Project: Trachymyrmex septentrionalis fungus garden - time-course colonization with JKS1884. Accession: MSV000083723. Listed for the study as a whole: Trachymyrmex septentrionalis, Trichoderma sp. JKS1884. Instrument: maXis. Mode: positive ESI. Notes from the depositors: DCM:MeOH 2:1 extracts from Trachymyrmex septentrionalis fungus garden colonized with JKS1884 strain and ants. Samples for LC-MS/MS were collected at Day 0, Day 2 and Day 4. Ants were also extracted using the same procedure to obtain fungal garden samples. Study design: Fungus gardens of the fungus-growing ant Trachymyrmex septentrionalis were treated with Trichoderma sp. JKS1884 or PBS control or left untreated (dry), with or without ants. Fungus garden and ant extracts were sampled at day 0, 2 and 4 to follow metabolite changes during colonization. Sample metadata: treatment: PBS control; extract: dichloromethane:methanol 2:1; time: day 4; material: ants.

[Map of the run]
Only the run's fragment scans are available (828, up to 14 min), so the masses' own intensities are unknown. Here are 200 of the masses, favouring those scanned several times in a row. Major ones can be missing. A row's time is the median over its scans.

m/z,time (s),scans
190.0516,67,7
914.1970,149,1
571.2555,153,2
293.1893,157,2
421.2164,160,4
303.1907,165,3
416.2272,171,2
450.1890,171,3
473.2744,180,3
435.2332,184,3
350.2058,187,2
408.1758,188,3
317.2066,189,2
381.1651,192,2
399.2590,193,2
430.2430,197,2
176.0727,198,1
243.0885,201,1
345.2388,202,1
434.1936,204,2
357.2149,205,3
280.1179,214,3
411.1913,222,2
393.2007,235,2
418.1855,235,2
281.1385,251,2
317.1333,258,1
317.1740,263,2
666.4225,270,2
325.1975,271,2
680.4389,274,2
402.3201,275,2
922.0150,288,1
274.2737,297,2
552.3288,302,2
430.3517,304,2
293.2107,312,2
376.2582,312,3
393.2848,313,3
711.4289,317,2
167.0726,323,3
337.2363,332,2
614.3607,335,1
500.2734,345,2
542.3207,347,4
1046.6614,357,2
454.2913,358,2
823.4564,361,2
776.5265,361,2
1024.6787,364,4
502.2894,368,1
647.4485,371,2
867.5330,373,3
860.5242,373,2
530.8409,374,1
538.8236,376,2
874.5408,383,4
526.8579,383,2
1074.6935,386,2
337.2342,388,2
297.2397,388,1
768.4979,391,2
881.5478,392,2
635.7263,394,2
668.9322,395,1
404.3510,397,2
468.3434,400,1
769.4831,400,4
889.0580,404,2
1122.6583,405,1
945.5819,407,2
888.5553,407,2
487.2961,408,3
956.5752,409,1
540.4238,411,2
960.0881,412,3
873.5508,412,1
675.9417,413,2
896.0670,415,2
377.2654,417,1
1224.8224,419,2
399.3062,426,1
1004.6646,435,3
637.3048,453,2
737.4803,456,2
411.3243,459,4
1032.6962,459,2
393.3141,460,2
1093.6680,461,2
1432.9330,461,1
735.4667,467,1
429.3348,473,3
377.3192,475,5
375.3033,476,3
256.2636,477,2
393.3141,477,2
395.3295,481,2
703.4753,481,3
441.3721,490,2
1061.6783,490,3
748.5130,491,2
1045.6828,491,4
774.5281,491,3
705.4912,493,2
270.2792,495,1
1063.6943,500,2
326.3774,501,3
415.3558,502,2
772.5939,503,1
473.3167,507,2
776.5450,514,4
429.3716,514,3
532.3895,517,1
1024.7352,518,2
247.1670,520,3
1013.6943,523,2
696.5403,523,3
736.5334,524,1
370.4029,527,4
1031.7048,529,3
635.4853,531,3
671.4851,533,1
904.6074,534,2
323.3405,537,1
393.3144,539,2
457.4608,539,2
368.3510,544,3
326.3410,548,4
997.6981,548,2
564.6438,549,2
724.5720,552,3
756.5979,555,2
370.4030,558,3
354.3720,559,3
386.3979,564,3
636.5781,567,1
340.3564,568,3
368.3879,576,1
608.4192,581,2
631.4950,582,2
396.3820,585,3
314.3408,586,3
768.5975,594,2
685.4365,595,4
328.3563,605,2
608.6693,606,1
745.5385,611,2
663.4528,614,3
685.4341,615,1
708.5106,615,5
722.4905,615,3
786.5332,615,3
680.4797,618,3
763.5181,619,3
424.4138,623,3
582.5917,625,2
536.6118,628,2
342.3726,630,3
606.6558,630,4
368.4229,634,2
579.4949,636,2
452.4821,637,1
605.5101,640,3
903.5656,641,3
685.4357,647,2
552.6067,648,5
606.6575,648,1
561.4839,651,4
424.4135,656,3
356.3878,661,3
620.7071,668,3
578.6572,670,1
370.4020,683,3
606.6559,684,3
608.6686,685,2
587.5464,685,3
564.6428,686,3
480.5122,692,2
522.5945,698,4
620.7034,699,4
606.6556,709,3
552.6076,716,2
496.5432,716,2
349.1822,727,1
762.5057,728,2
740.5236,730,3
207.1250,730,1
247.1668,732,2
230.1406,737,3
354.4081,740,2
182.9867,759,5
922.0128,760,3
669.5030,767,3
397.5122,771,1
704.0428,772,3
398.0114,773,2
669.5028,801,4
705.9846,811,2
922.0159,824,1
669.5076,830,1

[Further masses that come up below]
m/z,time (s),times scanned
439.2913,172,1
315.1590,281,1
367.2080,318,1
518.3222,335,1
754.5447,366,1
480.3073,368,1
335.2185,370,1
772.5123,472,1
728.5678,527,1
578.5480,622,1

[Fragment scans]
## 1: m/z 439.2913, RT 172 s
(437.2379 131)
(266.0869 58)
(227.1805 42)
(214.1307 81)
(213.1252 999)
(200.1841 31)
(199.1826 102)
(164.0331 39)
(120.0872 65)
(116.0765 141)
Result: Tentatively CCC(C)C(N)C(=O)NC(CC(C)C)C(=O)N1CCCC1C(=O)N1CCCC1C(=O)O or a related isomer (C22H38N4O5, [M+H]+). Confidence 0.50. Class: Polypeptides.
Assigned peaks:
- 199.1826 C11H23N2O+
- 213.1252 C10H17N2O3+
- 227.1805 C17H23+
Candidates for C22H38N4O5 [M+H]+, with the chance of each:
- CCC(C)C(N)C(=O)NC(CC(C)C)C(=O)N1CCCC1C(=O)N1CCCC1C(=O)O: 15%
- CCC(C)C(NC(=O)C(N)CC(C)C)C(=O)N1CCCC1C(=O)N1CCCC1C(=O)O (in silico): 6%
- CC(C)CC(N)C(=O)NC(CC(C)C)C(=O)N1CCCC1C(=O)N1CCCC1C(=O)O (in silico): 5%
- CCC(C)C(N)C(=O)NC(C(=O)N1CCCC1C(=O)N1CCCC1C(=O)O)C(C)CC (in silico): 4%
- none of these: 70%

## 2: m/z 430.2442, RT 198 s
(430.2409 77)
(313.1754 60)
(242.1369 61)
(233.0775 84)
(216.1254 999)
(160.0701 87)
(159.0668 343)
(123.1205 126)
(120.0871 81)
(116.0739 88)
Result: Tentatively COC(=O)CCC(=O)OCCN1C(C)(C)CC(OC(=O)CCC(=O)OC)CC1(C)C (C21H35NO8, [M+H]+). This scan alone may not settle the call. Confidence 0.69.
Assigned peaks:
- 159.0668 C7H11O4+
- 216.1254 C10H18NO4+
- 430.2409 C21H36NO8+ (precursor)
Candidates for C21H35NO8 [M+H]+, with the chance of each:
- COC(=O)CCC(=O)OCCN1C(C)(C)CC(OC(=O)CCC(=O)OC)CC1(C)C: 69%
- none of these: 31%

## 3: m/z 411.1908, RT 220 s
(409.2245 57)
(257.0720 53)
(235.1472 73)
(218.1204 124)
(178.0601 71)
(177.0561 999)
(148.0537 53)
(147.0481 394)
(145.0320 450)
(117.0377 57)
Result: Tentatively COc1cc(C=CC(=O)NCCCCNC(=O)C=Cc2ccc(O)cc2)ccc1O (C23H26N2O5, [M+H]+). Confidence 0.68. Class: Cinnamic acids and derivatives. This scan alone may not settle the call.
Assigned peaks:
- 177.0561 C10H9O3+
Candidates for C23H26N2O5 [M+H]+, with the chance of each:
- COc1cc(C=CC(=O)NCCCCNC(=O)C=Cc2ccc(O)cc2)ccc1O: 68%
- Coumaroyl feruloylputrescine, COc1cc(C=CC(=O)N(CCCCN)C(=O)C=Cc2ccc(O)cc2)ccc1O: 4%
- none of these: 28%

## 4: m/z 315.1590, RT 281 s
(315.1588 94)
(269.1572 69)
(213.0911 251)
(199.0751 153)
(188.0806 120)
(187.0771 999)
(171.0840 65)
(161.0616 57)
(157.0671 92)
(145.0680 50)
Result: Tentatively CC(=O)c1ccc2c(c1)C(=O)CC1C(C)(C(=O)O)CCCC21C (C19H22O4, [M+H]+). Confidence 0.60. Class: Prenol lipids.
Assigned peaks:
- 161.0616 C10H9O2+
- 187.0771 C12H11O2+
- 199.0751 C13H11O2+
- 213.0911 C14H13O2+
- 315.1588 C19H23O4+ (precursor)
Candidates for C19H22O4 [M+H]+, with the chance of each:
- CC(=O)c1ccc2c(c1)C(=O)CC1C(C)(C(=O)O)CCCC21C: 60%
- none of these: 40%

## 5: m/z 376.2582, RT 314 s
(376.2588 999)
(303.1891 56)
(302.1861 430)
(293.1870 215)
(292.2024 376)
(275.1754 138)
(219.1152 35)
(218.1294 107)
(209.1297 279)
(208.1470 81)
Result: [M+H]+ of C21H33N3O3, probably CC(C)(C)C(=O)Nc1cc(NC(=O)C(C)(C)C)cc(NC(=O)C(C)(C)C)c1. Confidence 0.71. Class: Benzene and substituted derivatives.
Assigned peaks:
- 208.1470 C13H20O2+•
- 209.1297 C11H17N2O2+
- 218.1294 C12H16N3O+
- 219.1152 C12H15N2O2+
- 275.1754 C16H23N2O2+ (piece *c1cc(NC(=O)C(C)(C)C)cc(NC(=O)C(C)(C)C)c1)
- 292.2024 C16H26N3O2+ (piece *Nc1cc(NC(=O)C(C)(C)C)cc(NC(=O)C(C)(C)C)c1)
- 293.1870 C16H25N2O3+
- 302.1861 C17H24N3O2+
- 376.2588 C21H34N3O3+ (precursor)
Candidates for C21H33N3O3 [M+H]+, with the chance of each:
- CC(C)(C)C(=O)Nc1cc(NC(=O)C(C)(C)C)cc(NC(=O)C(C)(C)C)c1: 71%
- none of these: 29%

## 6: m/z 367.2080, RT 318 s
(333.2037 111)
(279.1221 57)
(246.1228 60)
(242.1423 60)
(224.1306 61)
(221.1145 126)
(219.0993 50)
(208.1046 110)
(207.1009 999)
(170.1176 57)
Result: A weak lead: FA 18:2;O4, C18H32O6, [M+Na]+. Confidence 0.52.
Assigned peaks:
- 207.1009 C10H16NaO3+
- 219.0993 C11H16NaO3+
- 221.1145 C11H18NaO3+
- 279.1221 C13H20NaO5+

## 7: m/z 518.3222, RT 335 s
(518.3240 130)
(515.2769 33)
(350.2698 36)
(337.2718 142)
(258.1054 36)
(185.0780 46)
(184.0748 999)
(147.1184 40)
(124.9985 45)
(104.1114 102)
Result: Likely the lipid LPC 18:3 (C26H48NO7P, [M+H]+). Confidence 0.73.
Assigned peaks:
- 147.1184 C11H15+
- 184.0748 C5H15NO4P+
- 518.3240 C26H49NO7P+ (precursor)

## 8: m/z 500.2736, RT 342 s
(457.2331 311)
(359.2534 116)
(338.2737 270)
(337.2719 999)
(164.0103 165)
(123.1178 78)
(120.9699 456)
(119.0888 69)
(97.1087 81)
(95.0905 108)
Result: Likely the lipid LPE 18:2 (C23H44NO7P, [M+Na]+). Confidence 0.89.
Assigned peaks:
- 120.9699 C2H2O4P+
- 123.1178 C9H15+
- 337.2719 C19H38NaO3+
- 457.2331 C21H39NaO7P+

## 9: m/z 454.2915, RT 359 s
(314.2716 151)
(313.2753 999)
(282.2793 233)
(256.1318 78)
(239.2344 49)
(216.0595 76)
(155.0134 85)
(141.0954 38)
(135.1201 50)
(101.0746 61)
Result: LPE 16:0, C21H44NO7P, [M+H]+; lysophosphatidylethanolamine by its class-specific fragments.
Assigned peaks:
- 256.1318 C9H23NO5P+
- 282.2793 C18H36NO+
- 313.2753 C19H37O3+
- 314.2716 C18H36NO3+

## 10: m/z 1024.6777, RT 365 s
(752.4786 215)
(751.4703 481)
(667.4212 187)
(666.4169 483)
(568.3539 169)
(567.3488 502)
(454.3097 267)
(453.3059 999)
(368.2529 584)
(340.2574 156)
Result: [M+H]+ of C49H89N11O12; probably Hypocrin NPDG D, CCCCCCCC(=O)NC(C)(C)C(=O)NCC(=O)NC(C(=O)NC(C)(C)C(=O)NCC(=O)NCC(=O)NC(C(=O)NC(C)(C)C(=O)NCC(=O)NC(C(=O)NC(CO)CC(C)C)C(C)C)C(C)C)C(C)C or a near isomer. Confidence 0.75.

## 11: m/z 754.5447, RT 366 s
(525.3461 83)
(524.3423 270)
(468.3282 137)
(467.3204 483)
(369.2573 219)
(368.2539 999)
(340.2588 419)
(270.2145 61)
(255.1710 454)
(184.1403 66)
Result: Tentatively Hypocrin NPDG C, CCCCCCCC(=O)NC(C)(C)C(=O)NCC(=O)NC(CC(C)C)C(=O)NC(C)(C)C(=O)NCC(=O)NC(C(=O)NC(CO)CC(C)C)C(C)CC or a related isomer (C38H71N7O8, [M+H]+). Confidence 0.52. Class: Polypeptides.
Assigned peaks:
- 255.1710 C13H23N2O3+
- 340.2588 C13H34N5O5+
- 467.3204 C19H43N6O7+
- 468.3282 C21H46N3O8+
- 524.3423 C21H46N7O8+

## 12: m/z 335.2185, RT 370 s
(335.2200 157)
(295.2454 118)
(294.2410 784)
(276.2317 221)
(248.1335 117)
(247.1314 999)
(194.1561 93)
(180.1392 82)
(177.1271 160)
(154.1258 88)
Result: A weak lead: FA 18:2;O2, C18H32O4, [M+Na]+.

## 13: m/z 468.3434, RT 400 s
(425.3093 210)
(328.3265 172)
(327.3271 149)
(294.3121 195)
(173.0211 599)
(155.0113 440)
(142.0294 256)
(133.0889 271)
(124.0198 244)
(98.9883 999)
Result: Likely the lipid LPE O-18:0 (C23H50NO6P, [M+H]+). Confidence 0.87.
Assigned peaks:
- 155.0113 C3H8O5P+
- 173.0211 C3H10O6P+
- 327.3271 C21H43O2+

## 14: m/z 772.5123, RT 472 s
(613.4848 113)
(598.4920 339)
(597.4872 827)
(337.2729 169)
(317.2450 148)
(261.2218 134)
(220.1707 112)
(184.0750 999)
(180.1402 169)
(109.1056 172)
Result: Likely the lipid PS 35:3 (C41H74NO10P, [M+H]+). Confidence 0.84.
Assigned peaks:
- 180.1402 C11H18NO+
- 184.0750 C5H15NO4P+
- 220.1707 C14H22NO+
- 261.2218 C18H29O+

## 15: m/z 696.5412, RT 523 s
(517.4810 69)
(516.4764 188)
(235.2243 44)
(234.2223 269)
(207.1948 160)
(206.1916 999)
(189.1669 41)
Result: A weak lead: HexCer 34:3;O2, C40H73NO8, [M+H]+. Confidence 0.60.
Assigned peaks:
- 206.1916 C14H24N+
- 234.2223 C16H28N+

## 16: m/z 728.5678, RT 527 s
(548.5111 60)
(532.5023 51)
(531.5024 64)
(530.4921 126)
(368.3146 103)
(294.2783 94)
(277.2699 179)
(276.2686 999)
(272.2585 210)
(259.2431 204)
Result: [M+H]+ of HexCer 35:2;O3, C41H77NO9. Confidence 0.95.
Assigned peaks:
- 259.2431 C19H31+
- 272.2585 C16H34NO2+
- 276.2686 C19H34N+
- 531.5024 C32H67O5+

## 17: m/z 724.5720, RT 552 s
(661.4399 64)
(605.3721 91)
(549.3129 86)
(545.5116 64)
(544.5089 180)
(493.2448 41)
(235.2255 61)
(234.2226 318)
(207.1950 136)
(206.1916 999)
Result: A weak lead: HexCer 36:3;O2, C42H77NO8, [M+H]+. Confidence 0.65.
Assigned peaks:
- 206.1916 C14H24N+
- 234.2226 C16H28N+

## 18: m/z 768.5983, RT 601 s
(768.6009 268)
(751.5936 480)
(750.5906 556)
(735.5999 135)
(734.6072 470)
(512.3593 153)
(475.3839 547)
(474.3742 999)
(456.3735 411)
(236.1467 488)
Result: A weak lead: HexCer 38:3;O3, C44H81NO9, [M+H]+. Confidence 0.58.
Assigned peaks:
- 456.3735 C26H50NO5+
- 474.3742 C30H50O4+•
- 475.3839 C30H51O4+
- 512.3593 C28H50NO7+
- 750.5906 C44H80NO8+
- 768.6009 C44H82NO9+ (precursor)

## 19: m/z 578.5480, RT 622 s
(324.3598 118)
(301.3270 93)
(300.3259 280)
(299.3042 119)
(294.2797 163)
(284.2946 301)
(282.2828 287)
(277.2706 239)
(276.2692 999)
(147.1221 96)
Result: Likely the lipid Cer 37:2;O2 (C37H71NO3, [M+H]+). Confidence 0.75.
Assigned peaks:
- 276.2692 C19H34N+
- 284.2946 C18H38NO+
- 294.2797 C19H36NO+
- 300.3259 C19H42NO+

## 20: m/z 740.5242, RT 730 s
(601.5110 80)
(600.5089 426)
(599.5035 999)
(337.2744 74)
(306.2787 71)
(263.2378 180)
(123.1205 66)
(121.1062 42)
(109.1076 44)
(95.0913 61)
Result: phosphatidylethanolamine; PE 36:4; C41H74NO8P; [M+H]+.
Assigned peaks:
- 263.2378 C18H31O+
- 306.2787 C20H36NO+
- 337.2744 C21H37O3+
- 599.5035 C39H67O4+

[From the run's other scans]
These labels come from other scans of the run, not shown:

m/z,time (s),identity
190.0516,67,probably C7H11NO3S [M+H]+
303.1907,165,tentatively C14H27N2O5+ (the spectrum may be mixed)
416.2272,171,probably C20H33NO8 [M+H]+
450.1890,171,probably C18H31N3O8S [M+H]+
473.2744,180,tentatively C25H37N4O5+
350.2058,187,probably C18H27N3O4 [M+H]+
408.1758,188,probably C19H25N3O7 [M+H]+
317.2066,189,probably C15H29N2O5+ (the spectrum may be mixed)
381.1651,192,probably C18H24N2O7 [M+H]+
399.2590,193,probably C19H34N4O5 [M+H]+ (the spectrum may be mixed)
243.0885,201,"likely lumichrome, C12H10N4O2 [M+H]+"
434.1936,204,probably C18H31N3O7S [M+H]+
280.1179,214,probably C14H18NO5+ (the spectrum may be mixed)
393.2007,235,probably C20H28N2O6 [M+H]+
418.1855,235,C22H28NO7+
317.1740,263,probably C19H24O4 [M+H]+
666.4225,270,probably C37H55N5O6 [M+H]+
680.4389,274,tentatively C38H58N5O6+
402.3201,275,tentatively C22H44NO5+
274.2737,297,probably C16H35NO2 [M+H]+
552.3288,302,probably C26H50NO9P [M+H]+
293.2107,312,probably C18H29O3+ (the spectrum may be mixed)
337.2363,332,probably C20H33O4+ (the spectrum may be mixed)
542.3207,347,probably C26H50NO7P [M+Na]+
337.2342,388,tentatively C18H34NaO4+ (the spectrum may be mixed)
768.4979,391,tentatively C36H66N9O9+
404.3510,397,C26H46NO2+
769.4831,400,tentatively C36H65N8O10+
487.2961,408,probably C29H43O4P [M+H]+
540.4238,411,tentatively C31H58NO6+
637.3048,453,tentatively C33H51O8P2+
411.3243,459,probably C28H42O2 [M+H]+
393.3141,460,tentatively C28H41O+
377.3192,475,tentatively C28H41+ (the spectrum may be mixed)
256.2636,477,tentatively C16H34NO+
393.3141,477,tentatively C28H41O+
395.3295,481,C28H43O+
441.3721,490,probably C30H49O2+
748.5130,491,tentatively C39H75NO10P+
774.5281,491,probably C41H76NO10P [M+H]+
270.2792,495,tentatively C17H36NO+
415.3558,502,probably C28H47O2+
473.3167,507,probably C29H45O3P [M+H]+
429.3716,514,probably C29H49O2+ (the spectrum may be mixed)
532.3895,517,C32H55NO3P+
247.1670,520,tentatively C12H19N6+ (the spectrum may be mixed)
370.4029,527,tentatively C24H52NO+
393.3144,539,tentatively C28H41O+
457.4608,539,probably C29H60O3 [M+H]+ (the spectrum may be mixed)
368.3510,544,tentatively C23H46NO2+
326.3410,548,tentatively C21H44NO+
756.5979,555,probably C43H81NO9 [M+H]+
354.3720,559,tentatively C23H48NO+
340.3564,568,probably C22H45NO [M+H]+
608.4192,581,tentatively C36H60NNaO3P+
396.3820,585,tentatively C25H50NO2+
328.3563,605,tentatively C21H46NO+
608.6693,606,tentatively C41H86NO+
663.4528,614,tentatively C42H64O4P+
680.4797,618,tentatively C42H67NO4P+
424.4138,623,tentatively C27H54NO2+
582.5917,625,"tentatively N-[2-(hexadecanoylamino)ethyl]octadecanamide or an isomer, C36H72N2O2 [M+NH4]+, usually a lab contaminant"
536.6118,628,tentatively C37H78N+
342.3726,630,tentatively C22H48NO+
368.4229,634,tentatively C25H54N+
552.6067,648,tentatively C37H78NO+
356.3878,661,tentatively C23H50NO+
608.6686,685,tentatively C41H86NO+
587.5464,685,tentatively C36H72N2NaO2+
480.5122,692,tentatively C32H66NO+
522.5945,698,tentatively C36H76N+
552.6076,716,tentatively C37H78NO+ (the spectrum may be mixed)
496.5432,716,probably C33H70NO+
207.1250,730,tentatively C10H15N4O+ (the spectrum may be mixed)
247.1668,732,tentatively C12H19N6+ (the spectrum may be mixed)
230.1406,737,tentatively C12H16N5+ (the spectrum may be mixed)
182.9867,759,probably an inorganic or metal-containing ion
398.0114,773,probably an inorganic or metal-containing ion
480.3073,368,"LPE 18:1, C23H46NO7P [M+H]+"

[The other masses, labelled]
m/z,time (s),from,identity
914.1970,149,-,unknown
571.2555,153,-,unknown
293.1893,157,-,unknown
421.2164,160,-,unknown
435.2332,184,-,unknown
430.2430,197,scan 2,"tentatively COC(=O)CCC(=O)OCCN1C(C)(C)CC(OC(=O)CCC(=O)OC)CC1(C)C, C21H35NO8 [M+H]+, usually a lab contaminant"
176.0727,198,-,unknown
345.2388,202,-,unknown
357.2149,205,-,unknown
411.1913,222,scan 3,"tentatively COc1cc(C=CC(=O)NCCCCNC(=O)C=Cc2ccc(O)cc2)ccc1O, C23H26N2O5 [M+H]+"
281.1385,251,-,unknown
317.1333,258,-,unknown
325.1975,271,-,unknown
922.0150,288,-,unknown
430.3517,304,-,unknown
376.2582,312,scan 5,"likely CC(C)(C)C(=O)Nc1cc(NC(=O)C(C)(C)C)cc(NC(=O)C(C)(C)C)c1, C21H33N3O3 [M+H]+, usually a lab contaminant"
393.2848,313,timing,"probably [M+NH4]+ of the molecule that gives 376.2582 (C21H33N3O3), usually a lab contaminant"
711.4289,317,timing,probably [2M+Na]+ of the molecule that gives 367.2080 (tentatively FA 18:2;O4)
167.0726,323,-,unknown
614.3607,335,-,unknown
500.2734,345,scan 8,"likely LPE 18:2, C23H44NO7P [M+Na]+"
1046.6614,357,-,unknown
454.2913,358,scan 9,"LPE 16:0, C21H44NO7P [M+H]+"
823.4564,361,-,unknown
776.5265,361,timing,probably [M+Na]+ of the molecule that gives 754.5447 (tentatively Hypocrin NPDG C or an isomer)
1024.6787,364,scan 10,"likely Hypocrin NPDG D or an isomer, C49H89N11O12 [M+H]+"
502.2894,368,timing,probably [M+Na]+ of the molecule that gives 480.3073 (LPE 18:1)
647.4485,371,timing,probably [2M+Na]+ of the molecule that gives 335.2185 (tentatively FA 18:2;O2)
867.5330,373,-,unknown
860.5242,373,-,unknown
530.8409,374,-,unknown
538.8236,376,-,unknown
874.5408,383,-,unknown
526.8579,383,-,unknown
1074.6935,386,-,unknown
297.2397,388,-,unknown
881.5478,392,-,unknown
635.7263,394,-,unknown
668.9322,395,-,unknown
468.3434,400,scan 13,"likely LPE O-18:0, C23H50NO6P [M+H]+"
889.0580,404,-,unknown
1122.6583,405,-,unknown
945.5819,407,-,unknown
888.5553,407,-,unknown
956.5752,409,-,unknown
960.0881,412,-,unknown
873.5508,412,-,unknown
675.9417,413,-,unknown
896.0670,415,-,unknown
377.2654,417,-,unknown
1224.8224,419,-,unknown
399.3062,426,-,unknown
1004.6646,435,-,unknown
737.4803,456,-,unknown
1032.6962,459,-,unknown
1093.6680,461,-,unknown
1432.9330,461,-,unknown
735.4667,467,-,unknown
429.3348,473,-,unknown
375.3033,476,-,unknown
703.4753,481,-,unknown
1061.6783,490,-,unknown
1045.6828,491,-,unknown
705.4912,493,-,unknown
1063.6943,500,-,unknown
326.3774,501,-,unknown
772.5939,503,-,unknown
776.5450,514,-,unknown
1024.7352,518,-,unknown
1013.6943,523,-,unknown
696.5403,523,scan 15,"tentatively HexCer 34:3;O2, C40H73NO8 [M+H]+"
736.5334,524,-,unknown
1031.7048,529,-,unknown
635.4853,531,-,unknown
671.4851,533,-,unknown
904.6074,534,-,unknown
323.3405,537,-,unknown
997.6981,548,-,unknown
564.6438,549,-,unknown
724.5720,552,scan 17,"tentatively HexCer 36:3;O2, C42H77NO8 [M+H]+"
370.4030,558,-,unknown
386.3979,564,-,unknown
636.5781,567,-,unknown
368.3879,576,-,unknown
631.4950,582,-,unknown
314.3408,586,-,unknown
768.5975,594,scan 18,"tentatively HexCer 38:3;O3, C44H81NO9 [M+H]+"
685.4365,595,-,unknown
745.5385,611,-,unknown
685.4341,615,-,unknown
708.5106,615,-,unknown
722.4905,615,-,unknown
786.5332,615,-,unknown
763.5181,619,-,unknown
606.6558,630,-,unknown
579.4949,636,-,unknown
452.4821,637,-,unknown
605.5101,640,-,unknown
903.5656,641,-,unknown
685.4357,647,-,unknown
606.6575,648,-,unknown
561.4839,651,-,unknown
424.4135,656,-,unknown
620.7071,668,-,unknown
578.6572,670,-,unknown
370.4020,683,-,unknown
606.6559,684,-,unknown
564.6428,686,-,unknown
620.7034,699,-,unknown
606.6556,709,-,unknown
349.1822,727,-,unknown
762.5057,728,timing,probably [M+Na]+ of the molecule that gives 740.5236 (PE 36:4)
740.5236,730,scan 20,"PE 36:4, C41H74NO8P [M+H]+"
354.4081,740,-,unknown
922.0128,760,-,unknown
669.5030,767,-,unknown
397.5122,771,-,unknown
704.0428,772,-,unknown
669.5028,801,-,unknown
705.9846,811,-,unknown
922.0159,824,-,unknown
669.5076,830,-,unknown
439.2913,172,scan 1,"tentatively CCC(C)C(N)C(=O)NC(CC(C)C)C(=O)N1CCCC1C(=O)N1CCCC1C(=O)O or an isomer, C22H38N4O5 [M+H]+"
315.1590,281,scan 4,"tentatively CC(=O)c1ccc2c(c1)C(=O)CC1C(C)(C(=O)O)CCCC21C, C19H22O4 [M+H]+"
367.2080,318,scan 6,"tentatively FA 18:2;O4, C18H32O6 [M+Na]+"
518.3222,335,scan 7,"likely LPC 18:3, C26H48NO7P [M+H]+"
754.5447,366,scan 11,"tentatively Hypocrin NPDG C or an isomer, C38H71N7O8 [M+H]+"
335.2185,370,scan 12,"tentatively FA 18:2;O2, C18H32O4 [M+Na]+"
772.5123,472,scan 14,"likely PS 35:3, C41H74NO10P [M+H]+"
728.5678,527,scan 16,"HexCer 35:2;O3, C41H77NO9 [M+H]+"
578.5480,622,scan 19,"likely Cer 37:2;O2, C37H71NO3 [M+H]+"

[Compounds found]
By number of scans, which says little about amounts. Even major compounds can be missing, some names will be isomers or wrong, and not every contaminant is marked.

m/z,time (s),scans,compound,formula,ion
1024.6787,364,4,likely Hypocrin NPDG D or an isomer,C49H89N11O12,[M+H]+
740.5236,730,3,PE 36:4,C41H74NO8P,[M+H]+
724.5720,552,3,tentatively HexCer 36:3;O2,C42H77NO8,[M+H]+
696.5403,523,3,tentatively HexCer 34:3;O2,C40H73NO8,[M+H]+
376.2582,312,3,"likely CC(C)(C)C(=O)Nc1cc(NC(=O)C(C)(C)C)cc(NC(=O)C(C)(C)C)c1, usually a lab contaminant",C21H33N3O3,[M+H]+
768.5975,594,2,tentatively HexCer 38:3;O3,C44H81NO9,[M+H]+
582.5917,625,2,"tentatively N-[2-(hexadecanoylamino)ethyl]octadecanamide or an isomer, usually a lab contaminant",C36H72N2O2,[M+NH4]+
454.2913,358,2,LPE 16:0,C21H44NO7P,[M+H]+
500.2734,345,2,likely LPE 18:2,C23H44NO7P,[M+Na]+
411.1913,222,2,tentatively COc1cc(C=CC(=O)NCCCCNC(=O)C=Cc2ccc(O)cc2)ccc1O,C23H26N2O5,[M+H]+
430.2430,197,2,"tentatively COC(=O)CCC(=O)OCCN1C(C)(C)CC(OC(=O)CCC(=O)OC)CC1(C)C, usually a lab contaminant",C21H35NO8,[M+H]+
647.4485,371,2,tentatively FA 18:2;O2,C18H32O4,probably [2M+Na]+
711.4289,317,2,tentatively FA 18:2;O4,C18H32O6,probably [2M+Na]+
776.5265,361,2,tentatively Hypocrin NPDG C or an isomer,C38H71N7O8,probably [M+Na]+
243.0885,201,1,likely lumichrome,C12H10N4O2,[M+H]+
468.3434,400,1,likely LPE O-18:0,C23H50NO6P,[M+H]+
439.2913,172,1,tentatively CCC(C)C(N)C(=O)NC(CC(C)C)C(=O)N1CCCC1C(=O)N1CCCC1C(=O)O or an isomer,C22H38N4O5,[M+H]+
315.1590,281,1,tentatively CC(=O)c1ccc2c(c1)C(=O)CC1C(C)(C(=O)O)CCCC21C,C19H22O4,[M+H]+
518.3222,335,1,likely LPC 18:3,C26H48NO7P,[M+H]+
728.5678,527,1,HexCer 35:2;O3,C41H77NO9,[M+H]+
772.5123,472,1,likely PS 35:3,C41H74NO10P,[M+H]+
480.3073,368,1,LPE 18:1,C23H46NO7P,[M+H]+
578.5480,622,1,likely Cer 37:2;O2,C37H71NO3,[M+H]+